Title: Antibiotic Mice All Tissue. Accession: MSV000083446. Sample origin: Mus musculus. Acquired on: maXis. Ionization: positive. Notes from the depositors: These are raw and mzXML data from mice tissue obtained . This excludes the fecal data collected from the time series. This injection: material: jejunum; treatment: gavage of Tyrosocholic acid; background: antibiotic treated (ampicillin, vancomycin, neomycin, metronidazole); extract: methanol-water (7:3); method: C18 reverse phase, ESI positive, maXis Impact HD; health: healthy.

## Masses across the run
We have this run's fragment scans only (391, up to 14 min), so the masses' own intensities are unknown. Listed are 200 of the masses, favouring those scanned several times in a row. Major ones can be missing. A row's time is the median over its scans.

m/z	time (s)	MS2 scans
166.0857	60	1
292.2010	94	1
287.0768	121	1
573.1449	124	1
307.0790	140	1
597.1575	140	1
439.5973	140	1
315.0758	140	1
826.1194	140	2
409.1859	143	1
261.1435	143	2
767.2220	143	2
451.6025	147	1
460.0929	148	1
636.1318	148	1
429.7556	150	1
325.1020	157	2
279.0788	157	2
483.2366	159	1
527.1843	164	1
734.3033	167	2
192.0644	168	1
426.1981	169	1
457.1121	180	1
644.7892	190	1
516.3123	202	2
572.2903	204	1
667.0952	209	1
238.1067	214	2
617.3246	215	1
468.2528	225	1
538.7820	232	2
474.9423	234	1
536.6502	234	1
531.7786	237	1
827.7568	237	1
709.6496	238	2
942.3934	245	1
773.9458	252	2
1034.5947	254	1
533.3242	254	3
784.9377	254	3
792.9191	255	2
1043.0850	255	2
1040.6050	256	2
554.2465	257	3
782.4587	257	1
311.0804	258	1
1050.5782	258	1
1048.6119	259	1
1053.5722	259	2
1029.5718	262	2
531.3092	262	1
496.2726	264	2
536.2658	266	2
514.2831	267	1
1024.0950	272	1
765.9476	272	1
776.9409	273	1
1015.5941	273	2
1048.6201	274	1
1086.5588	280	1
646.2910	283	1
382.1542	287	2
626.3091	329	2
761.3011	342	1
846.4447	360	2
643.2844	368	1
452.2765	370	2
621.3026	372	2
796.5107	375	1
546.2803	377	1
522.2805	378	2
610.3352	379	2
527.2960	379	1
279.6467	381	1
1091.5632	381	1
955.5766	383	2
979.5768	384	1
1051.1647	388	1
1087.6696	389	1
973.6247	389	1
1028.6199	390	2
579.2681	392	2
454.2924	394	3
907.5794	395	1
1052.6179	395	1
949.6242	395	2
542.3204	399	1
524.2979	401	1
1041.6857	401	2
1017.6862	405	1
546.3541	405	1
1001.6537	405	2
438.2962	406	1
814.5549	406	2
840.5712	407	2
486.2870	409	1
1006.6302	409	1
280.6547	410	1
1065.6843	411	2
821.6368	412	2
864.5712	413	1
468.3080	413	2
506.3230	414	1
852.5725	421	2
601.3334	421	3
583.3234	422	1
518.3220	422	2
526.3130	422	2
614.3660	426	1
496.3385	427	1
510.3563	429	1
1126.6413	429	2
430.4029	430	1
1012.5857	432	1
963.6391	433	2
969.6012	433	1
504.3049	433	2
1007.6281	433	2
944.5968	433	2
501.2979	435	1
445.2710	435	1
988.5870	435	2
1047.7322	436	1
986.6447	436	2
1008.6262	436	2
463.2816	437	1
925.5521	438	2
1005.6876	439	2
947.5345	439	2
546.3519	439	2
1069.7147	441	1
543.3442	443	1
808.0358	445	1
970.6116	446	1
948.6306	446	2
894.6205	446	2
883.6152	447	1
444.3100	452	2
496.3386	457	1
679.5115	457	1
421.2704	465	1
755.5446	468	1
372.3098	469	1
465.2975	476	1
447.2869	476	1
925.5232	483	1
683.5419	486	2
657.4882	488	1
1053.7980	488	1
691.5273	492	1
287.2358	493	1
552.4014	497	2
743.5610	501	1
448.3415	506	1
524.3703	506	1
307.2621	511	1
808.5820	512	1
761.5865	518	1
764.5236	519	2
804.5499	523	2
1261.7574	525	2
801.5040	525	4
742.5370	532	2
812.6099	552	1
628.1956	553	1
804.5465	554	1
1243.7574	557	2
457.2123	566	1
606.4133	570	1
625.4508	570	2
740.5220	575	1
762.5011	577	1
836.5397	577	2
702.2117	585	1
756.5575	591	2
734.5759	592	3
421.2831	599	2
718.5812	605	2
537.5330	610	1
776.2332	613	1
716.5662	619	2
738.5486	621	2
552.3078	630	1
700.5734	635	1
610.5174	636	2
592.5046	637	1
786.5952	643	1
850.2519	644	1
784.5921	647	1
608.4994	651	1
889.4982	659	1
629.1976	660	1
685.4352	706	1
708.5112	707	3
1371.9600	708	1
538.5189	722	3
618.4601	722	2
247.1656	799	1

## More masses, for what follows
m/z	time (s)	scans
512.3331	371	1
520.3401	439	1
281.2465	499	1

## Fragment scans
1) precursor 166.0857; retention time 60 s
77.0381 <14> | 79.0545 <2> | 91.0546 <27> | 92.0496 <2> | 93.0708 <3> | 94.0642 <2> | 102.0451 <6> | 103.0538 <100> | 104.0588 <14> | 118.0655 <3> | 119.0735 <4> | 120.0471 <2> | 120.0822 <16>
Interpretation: C9H11NO2, [M+H]+: Phenylalanine or an isomer (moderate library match). NC(Cc1ccccc1)C(=O)O.
Peak assignments: 77.0381 C6H5+ (C3H7NO2 lost); 79.0545 C6H7+ (C3H5NO2 lost); 91.0546 C7H7+ (C2H5NO2 lost); 93.0708 C7H9+ (C2H3NO2 lost); 103.0538 C8H7+ (CH5NO2 lost); 118.0655 C8H8N+ (CH4O2 lost)

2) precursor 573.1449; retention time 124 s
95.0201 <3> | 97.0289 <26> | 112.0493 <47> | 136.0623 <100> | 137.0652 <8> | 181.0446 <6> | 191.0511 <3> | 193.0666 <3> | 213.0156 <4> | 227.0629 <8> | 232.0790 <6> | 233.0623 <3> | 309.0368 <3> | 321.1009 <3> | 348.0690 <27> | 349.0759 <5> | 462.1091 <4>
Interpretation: Tentatively Nc1ccn(C2OC(CO)C(O)C2OP(=O)(O)OCC2OC(n3cnc4c(N)ncnc43)C(O)C2O)c(=O)n1 or a related isomer (C19H25N8O11P, [M+H]+).
Peak assignments: 97.0289 C5H5O2+; 136.0623 C5H6N5+; 181.0446 C4H9N2O6+; 213.0156 C5H10O7P+

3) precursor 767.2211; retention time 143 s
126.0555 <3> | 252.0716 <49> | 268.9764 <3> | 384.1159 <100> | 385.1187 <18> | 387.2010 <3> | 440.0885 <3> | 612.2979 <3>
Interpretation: [2M+H]+ of C14H17N5O8; best candidate, uncertain: S-N6-succinyladenosine, O=C(O)CC(Nc1ncnc2c1ncn2C1OC(CO)C(O)C1O)C(=O)O. Another ion of the same compound would help confirm this.

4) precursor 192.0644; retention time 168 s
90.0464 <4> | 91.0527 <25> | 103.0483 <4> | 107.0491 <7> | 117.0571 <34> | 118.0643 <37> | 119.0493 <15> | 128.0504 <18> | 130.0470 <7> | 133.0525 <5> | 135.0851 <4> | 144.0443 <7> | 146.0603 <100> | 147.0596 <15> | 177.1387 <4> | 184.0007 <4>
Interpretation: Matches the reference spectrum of 5-hydroxyindole-3-acetic acid. Formula C10H9NO3, ion [M+H]+, structure O=C(O)Cc1c[nH]c2ccc(O)cc12.
Peak assignments: 117.0571 C8H7N+•; 118.0643 C8H8N+ (C2H2O3 lost); 119.0493 C8H7O+ (C2H3NO2 lost); 128.0504 C9H6N+ (CH2O2 + H2O lost); 146.0603 C9H8NO+ (CH2O2 lost)

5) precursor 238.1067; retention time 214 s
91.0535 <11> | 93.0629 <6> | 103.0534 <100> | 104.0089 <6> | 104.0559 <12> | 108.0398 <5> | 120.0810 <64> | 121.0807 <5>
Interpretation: [M+H]+ of C12H15NO4, probably N-lactoyl-phenylalanine, CC(O)C(=O)NC(Cc1ccccc1)C(=O)O.
Peak assignments: 91.0535 C7H7+ benzyl/tropylium; 103.0534 C8H7+ (C4H9NO4 lost); 120.0810 C8H10N+ phenylalanine immonium
Candidates for C12H15NO4 [M+H]+, with the chance of each: N-lactoyl-phenylalanine, CC(O)C(=O)NC(Cc1ccccc1)C(=O)O 0.87; not listed 0.13

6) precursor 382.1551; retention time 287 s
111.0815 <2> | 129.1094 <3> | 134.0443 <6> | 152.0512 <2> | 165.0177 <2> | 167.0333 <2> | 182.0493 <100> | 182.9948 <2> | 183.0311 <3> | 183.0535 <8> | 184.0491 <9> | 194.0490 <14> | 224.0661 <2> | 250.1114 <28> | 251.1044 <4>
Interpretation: [M+H]+ of C16H23N5O4S, probably CSc1nc(NCC=C(C)C)c2ncn(C3OC(CO)C(O)C3O)c2n1.
Peak assignments: 134.0443 C4H8NO4+; 182.0493 C6H8N5S+; 250.1114 C11H16N5S+ (C5H8O4 lost)
Candidates for C16H23N5O4S [M+H]+, with the chance of each: CSc1nc(NCC=C(C)C)c2ncn(C3OC(CO)C(O)C3O)c2n1 0.76; not listed 0.24

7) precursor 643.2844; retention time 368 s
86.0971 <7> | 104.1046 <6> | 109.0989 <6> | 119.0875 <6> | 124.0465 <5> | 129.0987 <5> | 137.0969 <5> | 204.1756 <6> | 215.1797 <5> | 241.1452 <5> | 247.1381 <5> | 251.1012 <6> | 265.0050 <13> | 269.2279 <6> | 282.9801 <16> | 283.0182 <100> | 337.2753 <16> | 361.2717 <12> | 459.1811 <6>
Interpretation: Tentatively the lipid LPI 20:4 (C29H49O12P, [M+Na]+). Another ion of the same compound would help confirm this.
Peak assignments: 137.0969 C9H13O+; 215.1797 C16H23+; 251.1012 C8H21NaO5P+; 283.0182 C6H13NaO9P+; 337.2753 C21H37O3+

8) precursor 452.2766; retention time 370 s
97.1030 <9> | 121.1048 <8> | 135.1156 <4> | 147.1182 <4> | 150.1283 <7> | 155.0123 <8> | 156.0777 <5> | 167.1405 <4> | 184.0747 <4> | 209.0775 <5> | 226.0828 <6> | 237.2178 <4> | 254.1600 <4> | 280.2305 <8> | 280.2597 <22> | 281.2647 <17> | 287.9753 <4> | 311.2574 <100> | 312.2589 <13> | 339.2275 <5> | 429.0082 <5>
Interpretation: lysophosphatidylethanolamine; LPE 16:1; C21H42NO7P; [M+H]+. The chain is known only by its carbons and double bonds.
Peak assignments: 150.1283 C10H16N+; 156.0777 C4H15NO3P+; 226.0828 C7H17NO5P+; 311.2574 C19H35O3+ (C2H8NO4P lost)

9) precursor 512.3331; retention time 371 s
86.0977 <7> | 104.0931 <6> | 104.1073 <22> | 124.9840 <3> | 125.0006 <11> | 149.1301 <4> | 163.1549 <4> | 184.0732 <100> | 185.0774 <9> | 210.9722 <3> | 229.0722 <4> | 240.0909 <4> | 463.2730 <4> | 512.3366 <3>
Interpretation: Tentatively the lipid LPC 16:0;O (C24H50NO8P, [M+H]+).
Peak assignments: 104.1073 C5H14NO+; 125.0006 C2H6O4P+; 184.0732 C5H15NO4P+; 512.3366 precursor

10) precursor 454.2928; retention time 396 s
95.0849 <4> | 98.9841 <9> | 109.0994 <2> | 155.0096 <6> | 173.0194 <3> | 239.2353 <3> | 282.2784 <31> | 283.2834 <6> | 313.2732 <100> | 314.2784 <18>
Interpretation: [M+H]+ of LPE 16:0, C21H44NO7P (rule-based lipid annotation).
Peak assignments: 98.9841 H4O4P+; 155.0096 C3H8O5P+; 282.2784 C18H36NO+ (C3H9O6P lost); 313.2732 C19H37O3+ (C2H8NO4P lost)

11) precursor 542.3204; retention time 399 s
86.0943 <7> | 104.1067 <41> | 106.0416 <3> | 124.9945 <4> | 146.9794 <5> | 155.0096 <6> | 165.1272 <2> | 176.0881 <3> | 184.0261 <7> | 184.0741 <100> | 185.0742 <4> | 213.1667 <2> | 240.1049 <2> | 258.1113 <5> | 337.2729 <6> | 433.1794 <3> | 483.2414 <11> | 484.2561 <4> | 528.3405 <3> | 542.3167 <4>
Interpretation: Probably LPC 20:5, C28H48NO7P, as [M+H]+.
Peak assignments: 104.1067 C5H14NO+; 155.0096 C3H8O5P+; 184.0741 C5H15NO4P+; 337.2729 C21H37O3+

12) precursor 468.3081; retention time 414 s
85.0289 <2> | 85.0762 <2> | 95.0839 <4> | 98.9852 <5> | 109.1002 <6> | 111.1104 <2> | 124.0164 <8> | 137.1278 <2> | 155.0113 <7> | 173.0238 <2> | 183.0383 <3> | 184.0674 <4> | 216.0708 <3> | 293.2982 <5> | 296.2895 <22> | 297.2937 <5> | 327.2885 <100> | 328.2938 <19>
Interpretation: Fragments are those of a lysophosphatidylethanolamine. Mass fits LPE 17:0, C22H46NO7P, as [M+H]+.
Peak assignments: 109.1002 C8H13+; 124.0164 C2H7NO3P+; 155.0113 C3H8O5P+; 327.2885 C20H39O3+ (C2H8NO4P lost)

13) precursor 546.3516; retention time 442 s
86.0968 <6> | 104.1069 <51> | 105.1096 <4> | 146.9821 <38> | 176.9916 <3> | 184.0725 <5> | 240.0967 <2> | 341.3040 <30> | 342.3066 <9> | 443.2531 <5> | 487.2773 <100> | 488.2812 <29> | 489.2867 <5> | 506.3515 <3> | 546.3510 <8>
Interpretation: LPC 18:0, C26H54NO7P, [M+Na]+ (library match).
Peak assignments: 86.0968 C5H12N+; 104.1069 C5H14NO+; 146.9821 C2H5NaO4P+; 341.3040 C21H41O3+; 487.2773 C23H45NaO7P+ (C3H9N lost); 546.3510 precursor

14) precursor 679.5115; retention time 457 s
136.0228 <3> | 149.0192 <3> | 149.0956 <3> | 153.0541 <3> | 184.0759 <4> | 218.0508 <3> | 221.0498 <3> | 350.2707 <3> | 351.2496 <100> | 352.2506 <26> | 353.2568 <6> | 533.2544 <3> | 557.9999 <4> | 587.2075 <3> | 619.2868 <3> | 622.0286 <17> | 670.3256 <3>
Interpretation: Tentatively the lipid MG 16:1 (C19H36O4, [2M+Na]+). Another ion of the same compound would help confirm this.
Peak assignments: 351.2496 C19H36NaO4+

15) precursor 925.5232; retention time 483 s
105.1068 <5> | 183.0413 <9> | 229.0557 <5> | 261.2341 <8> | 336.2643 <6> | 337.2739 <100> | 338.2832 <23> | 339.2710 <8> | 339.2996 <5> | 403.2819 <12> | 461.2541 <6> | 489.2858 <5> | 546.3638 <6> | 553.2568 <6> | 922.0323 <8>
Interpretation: Tentatively CCCCCC=CCC=CCCCCCCCC(=O)OCC(O)COP(=O)(O)OCC(O)COP(=O)(O)OCC(O)COC(=O)CCCCCCCC=CCC=CCCCCC or a related isomer (C45H82O15P2, [M+H]+). A better scan would help confirm this.
Peak assignments: 183.0413 C5H12O5P+; 229.0557 C6H13O9+; 337.2739 C21H37O3+; 489.2858 C28H41O7+
Candidates for C45H82O15P2 [M+H]+, with the chance of each: CCCCCC=CCC=CCCCCCCCC(=O)OCC(O)COP(=O)(O)OCC(O)COP(=O)(O)OCC(O)COC(=O)CCCCCCCC=CCC=CCCCCC 0.19; DLCL 36:4, CCCCCC=CC=CCCCCCCCCC(=O)OCC(O)COP(=O)(O)OCC(O)COP(=O)(O)OCC(O)COC(=O)CCCCCCCCC=CC=CCCCCC 0.05; CCC=CC=CC=CCCCCCCCCCC(=O)OCC(O)COP(=O)(O)OCC(O)COP(=O)(O)OCC(O)COC(=O)CCCCCCCCCC=CCCCCCC 0.04; CCC=CCC=CCC=CCCCCCCCC(=O)OCC(O)COP(=O)(O)OCC(O)COP(=O)(O)OCC(O)COC(=O)CCCCCCCCCC=CCCCCCC 0.03; CCC=CCC=CCC=CCCCCCCCC(=O)OCC(O)COP(=O)(O)OCC(O)COP(=O)(O)OCC(O)COC(=O)CCCCCCCC=CCCCCCCCC 0.03; not listed 0.66

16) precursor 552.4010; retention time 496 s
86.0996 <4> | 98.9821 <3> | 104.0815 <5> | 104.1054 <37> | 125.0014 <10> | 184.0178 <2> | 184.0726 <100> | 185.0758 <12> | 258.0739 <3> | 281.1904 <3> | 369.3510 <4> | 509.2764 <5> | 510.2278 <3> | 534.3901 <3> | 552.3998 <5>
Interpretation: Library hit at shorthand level: LPC 20:0 | C28H58NO7P | [M+H]+. Alternative with the same formula: LPC 20:0 or its isomer PC O-20:0.
Peak assignments: 184.0726 C5H15NO4P+; 534.3901 C28H57NO6P+ (H2O lost); 552.3998 precursor

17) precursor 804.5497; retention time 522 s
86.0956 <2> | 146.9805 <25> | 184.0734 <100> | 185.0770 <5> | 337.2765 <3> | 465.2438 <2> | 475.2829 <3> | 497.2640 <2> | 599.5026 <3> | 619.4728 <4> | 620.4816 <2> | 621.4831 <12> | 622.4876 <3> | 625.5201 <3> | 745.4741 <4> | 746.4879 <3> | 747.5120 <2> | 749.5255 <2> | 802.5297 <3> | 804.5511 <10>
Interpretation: [M+H]+ of PC 38:7, C46H78NO8P.
Peak assignments: 184.0734 C5H15NO4P+; 621.4831 C34H70O7P+ (C12H9NO lost); 804.5511 precursor

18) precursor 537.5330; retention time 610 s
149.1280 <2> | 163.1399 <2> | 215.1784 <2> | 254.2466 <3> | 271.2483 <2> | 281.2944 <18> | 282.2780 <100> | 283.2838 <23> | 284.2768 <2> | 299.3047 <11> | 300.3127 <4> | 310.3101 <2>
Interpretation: Tentatively N-[2-(hexadecanoylamino)ethyl]hexadecanamide, CCCCCCCCCCCCCCCC(=O)NCCNC(=O)CCCCCCCCCCCCCCC or a related isomer (C34H68N2O2, [M+H]+).
Peak assignments: 281.2944 C18H37N2+; 282.2780 C18H36NO+; 299.3047 C18H39N2O+

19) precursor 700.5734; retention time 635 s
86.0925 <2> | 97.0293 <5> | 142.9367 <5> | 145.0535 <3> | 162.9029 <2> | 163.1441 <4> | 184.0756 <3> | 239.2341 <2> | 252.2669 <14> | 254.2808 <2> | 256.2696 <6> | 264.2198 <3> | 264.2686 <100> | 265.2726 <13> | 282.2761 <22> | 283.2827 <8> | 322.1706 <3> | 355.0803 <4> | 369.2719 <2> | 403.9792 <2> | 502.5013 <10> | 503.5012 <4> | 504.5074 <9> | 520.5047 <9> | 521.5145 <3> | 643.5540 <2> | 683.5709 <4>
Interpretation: Fragments are those of a hexosylceramide. Mass fits HexCer 18:1;O2/16:0, C40H77NO8, as [M+H]+.
Peak assignments: 97.0293 C5H5O2+; 264.2686 C18H34N+

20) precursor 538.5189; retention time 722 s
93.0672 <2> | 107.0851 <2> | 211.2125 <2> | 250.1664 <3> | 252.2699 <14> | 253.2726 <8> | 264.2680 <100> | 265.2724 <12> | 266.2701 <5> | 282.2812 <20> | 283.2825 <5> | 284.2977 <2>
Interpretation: Fragments are those of a ceramide. Mass fits Cer 18:1;O2/16:0, C34H67NO3, as [M+H]+.
Peak assignments: 264.2680 C18H34N+

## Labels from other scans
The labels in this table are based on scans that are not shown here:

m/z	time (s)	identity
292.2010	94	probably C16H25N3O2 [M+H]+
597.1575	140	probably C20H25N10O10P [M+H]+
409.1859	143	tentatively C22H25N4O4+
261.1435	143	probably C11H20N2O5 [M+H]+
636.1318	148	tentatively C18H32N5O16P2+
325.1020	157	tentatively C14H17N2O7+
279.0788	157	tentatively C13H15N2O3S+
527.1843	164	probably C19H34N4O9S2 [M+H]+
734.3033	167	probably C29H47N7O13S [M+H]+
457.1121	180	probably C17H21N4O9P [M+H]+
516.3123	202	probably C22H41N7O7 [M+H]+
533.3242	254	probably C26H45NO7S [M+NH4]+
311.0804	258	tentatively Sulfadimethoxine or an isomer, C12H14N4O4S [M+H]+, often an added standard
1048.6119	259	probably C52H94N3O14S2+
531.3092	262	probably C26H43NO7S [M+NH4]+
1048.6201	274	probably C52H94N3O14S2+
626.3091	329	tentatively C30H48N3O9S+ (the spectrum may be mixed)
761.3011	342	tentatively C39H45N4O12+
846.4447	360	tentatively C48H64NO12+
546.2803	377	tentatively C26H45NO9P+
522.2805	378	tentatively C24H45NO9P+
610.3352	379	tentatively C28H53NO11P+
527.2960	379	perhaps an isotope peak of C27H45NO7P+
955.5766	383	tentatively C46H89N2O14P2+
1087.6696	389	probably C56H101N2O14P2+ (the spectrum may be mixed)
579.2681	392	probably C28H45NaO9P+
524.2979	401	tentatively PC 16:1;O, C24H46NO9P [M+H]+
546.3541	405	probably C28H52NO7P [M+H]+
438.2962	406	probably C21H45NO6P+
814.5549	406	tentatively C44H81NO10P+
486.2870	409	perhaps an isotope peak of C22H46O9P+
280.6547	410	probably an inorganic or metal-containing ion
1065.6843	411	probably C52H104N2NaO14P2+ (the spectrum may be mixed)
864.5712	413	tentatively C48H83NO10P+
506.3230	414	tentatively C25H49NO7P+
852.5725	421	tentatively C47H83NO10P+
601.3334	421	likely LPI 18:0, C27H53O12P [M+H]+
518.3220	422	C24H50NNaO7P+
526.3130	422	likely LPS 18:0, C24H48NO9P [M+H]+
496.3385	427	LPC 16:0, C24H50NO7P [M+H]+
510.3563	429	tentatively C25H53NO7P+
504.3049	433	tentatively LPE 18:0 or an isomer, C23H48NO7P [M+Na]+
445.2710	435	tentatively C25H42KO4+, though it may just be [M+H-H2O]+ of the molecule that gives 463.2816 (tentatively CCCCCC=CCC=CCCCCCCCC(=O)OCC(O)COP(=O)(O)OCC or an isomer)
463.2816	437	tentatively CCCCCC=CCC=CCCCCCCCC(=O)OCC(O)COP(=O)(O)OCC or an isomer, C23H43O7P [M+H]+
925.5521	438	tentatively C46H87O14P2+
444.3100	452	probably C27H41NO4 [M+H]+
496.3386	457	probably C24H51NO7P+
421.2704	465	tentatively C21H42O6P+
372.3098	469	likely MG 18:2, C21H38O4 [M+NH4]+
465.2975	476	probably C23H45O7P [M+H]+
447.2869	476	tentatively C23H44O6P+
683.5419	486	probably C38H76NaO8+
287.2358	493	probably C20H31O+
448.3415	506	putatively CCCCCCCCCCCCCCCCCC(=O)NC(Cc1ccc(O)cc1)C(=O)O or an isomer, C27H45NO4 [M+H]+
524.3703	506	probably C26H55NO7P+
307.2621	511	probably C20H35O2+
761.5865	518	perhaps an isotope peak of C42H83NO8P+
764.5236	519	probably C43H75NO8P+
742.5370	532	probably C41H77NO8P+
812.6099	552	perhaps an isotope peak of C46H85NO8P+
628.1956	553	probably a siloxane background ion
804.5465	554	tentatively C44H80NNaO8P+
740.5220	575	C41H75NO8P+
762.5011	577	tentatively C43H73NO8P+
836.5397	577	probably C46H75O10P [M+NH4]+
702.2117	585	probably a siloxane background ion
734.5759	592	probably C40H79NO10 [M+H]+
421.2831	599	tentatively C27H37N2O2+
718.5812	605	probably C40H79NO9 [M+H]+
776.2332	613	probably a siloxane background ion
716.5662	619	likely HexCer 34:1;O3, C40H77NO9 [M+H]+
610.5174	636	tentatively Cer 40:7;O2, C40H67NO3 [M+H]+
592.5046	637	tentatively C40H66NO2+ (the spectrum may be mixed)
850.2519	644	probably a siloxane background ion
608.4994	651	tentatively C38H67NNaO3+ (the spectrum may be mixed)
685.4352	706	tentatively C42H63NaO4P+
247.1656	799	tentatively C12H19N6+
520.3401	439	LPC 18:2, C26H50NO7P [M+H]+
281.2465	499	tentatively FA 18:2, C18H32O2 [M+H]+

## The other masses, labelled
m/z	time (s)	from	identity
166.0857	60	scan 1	tentatively Phenylalanine or an isomer, C9H11NO2 [M+H]+
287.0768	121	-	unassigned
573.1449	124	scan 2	tentatively Nc1ccn(C2OC(CO)C(O)C2OP(=O)(O)OCC2OC(n3cnc4c(N)ncnc43)C(O)C2O)c(=O)n1 or an isomer, C19H25N8O11P [M+H]+
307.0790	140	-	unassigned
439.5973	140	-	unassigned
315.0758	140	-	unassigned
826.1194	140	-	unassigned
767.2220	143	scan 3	tentatively S-N6-succinyladenosine, C14H17N5O8 [2M+H]+
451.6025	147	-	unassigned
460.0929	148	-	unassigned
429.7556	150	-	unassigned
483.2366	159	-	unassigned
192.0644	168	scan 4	putatively 5-hydroxyindole-3-acetic acid, C10H9NO3 [M+H]+
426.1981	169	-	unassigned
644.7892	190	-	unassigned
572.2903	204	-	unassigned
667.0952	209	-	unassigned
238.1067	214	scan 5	likely N-lactoyl-phenylalanine, C12H15NO4 [M+H]+
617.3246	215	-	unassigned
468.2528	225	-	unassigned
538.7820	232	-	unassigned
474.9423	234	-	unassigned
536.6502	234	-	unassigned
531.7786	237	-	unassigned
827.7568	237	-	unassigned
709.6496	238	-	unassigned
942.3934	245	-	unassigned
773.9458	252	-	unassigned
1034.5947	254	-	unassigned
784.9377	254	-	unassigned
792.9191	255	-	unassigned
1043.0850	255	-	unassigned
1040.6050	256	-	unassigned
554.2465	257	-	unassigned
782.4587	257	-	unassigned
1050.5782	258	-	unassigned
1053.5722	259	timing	probably [2M+Na]+ of the molecule that gives 533.3242 (C26H45NO7S)
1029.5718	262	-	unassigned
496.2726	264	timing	probably [M+H-H2O]+ of the molecule that gives 531.3092 (C26H43NO7S)
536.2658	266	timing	probably [M+Na]+ of the molecule that gives 531.3092 (C26H43NO7S)
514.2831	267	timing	probably [M+H]+ of the molecule that gives 531.3092 (C26H43NO7S)
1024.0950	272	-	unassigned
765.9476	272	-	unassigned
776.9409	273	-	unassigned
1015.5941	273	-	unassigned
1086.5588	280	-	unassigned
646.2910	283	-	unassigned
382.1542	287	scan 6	likely CSc1nc(NCC=C(C)C)c2ncn(C3OC(CO)C(O)C3O)c2n1, C16H23N5O4S [M+H]+
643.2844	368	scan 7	tentatively LPI 20:4, C29H49O12P [M+Na]+
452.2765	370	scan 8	LPE 16:1, C21H42NO7P [M+H]+
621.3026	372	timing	probably [M+H]+ of the molecule that gives 643.2844 (tentatively LPI 20:4)
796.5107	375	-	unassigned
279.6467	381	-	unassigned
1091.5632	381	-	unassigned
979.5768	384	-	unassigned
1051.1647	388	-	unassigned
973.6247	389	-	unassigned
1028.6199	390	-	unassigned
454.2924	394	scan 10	LPE 16:0, C21H44NO7P [M+H]+
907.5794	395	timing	probably [2M+H]+ of the molecule that gives 454.2924 (LPE 16:0)
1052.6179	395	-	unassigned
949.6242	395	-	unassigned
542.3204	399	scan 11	likely LPC 20:5, C28H48NO7P [M+H]+
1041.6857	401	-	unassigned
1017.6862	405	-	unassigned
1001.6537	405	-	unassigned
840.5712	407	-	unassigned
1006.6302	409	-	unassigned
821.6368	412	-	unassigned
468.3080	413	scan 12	LPE 17:0, C22H46NO7P [M+H]+
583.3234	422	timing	probably [M+H-H2O]+ of the molecule that gives 601.3334 (likely LPI 18:0)
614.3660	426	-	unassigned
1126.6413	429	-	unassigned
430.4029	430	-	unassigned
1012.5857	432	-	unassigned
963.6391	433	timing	probably [2M+H]+ of the molecule that gives 504.3049 (tentatively LPE 18:0 or an isomer)
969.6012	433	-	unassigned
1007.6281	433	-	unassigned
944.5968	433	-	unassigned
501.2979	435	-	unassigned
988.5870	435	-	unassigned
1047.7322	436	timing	probably [2M+H]+ of the molecule that gives 546.3519 (putatively LPC 18:0)
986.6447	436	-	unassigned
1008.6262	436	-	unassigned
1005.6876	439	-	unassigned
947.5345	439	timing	probably [2M+Na]+ of the molecule that gives 463.2816 (tentatively CCCCCC=CCC=CCCCCCCCC(=O)OCC(O)COP(=O)(O)OCC or an isomer)
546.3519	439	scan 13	putatively LPC 18:0, C26H54NO7P [M+Na]+
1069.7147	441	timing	probably [2M+Na]+ of the molecule that gives 546.3519 (putatively LPC 18:0)
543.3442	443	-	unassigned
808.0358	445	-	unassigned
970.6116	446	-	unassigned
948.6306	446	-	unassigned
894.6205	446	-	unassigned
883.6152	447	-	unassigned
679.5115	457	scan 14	tentatively MG 16:1, C19H36O4 [2M+Na]+
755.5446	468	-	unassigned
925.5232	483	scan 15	tentatively CCCCCC=CCC=CCCCCCCCC(=O)OCC(O)COP(=O)(O)OCC(O)COP(=O)(O)OCC(O)COC(=O)CCCCCCCC=CCC=CCCCCC or an isomer, C45H82O15P2 [M+H]+
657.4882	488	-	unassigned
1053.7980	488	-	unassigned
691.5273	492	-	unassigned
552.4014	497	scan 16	putatively LPC 20:0 or an isomer, C28H58NO7P [M+H]+
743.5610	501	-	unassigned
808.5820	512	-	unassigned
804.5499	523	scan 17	PC 38:7, C46H78NO8P [M+H]+
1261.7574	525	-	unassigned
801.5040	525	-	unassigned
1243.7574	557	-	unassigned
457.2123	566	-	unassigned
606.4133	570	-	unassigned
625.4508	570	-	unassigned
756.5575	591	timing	probably [M+Na]+ of the molecule that gives 734.5759 (C40H79NO10)
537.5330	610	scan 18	tentatively N-[2-(hexadecanoylamino)ethyl]hexadecanamide or an isomer, C34H68N2O2 [M+H]+, usually a lab contaminant
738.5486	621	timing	probably [M+Na]+ of the molecule that gives 716.5662 (likely HexCer 34:1;O3)
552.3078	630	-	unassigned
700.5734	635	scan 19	HexCer 18:1;O2/16:0, C40H77NO8 [M+H]+
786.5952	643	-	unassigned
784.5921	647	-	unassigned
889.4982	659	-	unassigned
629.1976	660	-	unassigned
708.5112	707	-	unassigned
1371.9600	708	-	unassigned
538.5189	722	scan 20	Cer 18:1;O2/16:0, C34H67NO3 [M+H]+
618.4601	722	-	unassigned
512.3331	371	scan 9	tentatively LPC 16:0;O, C24H50NO8P [M+H]+

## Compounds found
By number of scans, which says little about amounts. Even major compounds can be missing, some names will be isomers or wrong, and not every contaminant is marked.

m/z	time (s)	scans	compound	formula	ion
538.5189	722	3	Cer 18:1;O2/16:0	C34H67NO3	[M+H]+
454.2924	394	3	LPE 16:0	C21H44NO7P	[M+H]+
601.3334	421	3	likely LPI 18:0	C27H53O12P	[M+H]+
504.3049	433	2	tentatively LPE 18:0 or an isomer	C23H48NO7P	[M+Na]+
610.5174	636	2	tentatively Cer 40:7;O2	C40H67NO3	[M+H]+
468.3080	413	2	LPE 17:0	C22H46NO7P	[M+H]+
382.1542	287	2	likely CSc1nc(NCC=C(C)C)c2ncn(C3OC(CO)C(O)C3O)c2n1	C16H23N5O4S	[M+H]+
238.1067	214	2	likely N-lactoyl-phenylalanine	C12H15NO4	[M+H]+
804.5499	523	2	PC 38:7	C46H78NO8P	[M+H]+
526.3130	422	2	likely LPS 18:0	C24H48NO9P	[M+H]+
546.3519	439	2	putatively LPC 18:0	C26H54NO7P	[M+Na]+
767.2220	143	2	tentatively S-N6-succinyladenosine	C14H17N5O8	[2M+H]+
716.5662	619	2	likely HexCer 34:1;O3	C40H77NO9	[M+H]+
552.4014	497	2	putatively LPC 20:0 or an isomer	C28H58NO7P	[M+H]+
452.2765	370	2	LPE 16:1	C21H42NO7P	[M+H]+
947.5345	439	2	tentatively CCCCCC=CCC=CCCCCCCCC(=O)OCC(O)COP(=O)(O)OCC or an isomer	C23H43O7P	probably [2M+Na]+
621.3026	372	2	tentatively LPI 20:4	C29H49O12P	probably [M+H]+
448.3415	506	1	putatively CCCCCCCCCCCCCCCCCC(=O)NC(Cc1ccc(O)cc1)C(=O)O or an isomer	C27H45NO4	[M+H]+
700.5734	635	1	HexCer 18:1;O2/16:0	C40H77NO8	[M+H]+
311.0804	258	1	tentatively Sulfadimethoxine or an isomer, often an added standard	C12H14N4O4S	[M+H]+
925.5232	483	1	tentatively CCCCCC=CCC=CCCCCCCCC(=O)OCC(O)COP(=O)(O)OCC(O)COP(=O)(O)OCC(O)COC(=O)CCCCCCCC=CCC=CCCCCC or an isomer	C45H82O15P2	[M+H]+
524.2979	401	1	tentatively PC 16:1;O	C24H46NO9P	[M+H]+
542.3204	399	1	likely LPC 20:5	C28H48NO7P	[M+H]+
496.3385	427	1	LPC 16:0	C24H50NO7P	[M+H]+
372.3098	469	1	likely MG 18:2	C21H38O4	[M+NH4]+
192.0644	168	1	putatively 5-hydroxyindole-3-acetic acid	C10H9NO3	[M+H]+
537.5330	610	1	tentatively N-[2-(hexadecanoylamino)ethyl]hexadecanamide or an isomer, usually a lab contaminant	C34H68N2O2	[M+H]+
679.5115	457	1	tentatively MG 16:1	C19H36O4	[2M+Na]+
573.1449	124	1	tentatively Nc1ccn(C2OC(CO)C(O)C2OP(=O)(O)OCC2OC(n3cnc4c(N)ncnc43)C(O)C2O)c(=O)n1 or an isomer	C19H25N8O11P	[M+H]+
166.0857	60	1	tentatively Phenylalanine or an isomer	C9H11NO2	[M+H]+
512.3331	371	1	tentatively LPC 16:0;O	C24H50NO8P	[M+H]+
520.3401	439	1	LPC 18:2	C26H50NO7P	[M+H]+
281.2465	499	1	tentatively FA 18:2	C18H32O2	[M+H]+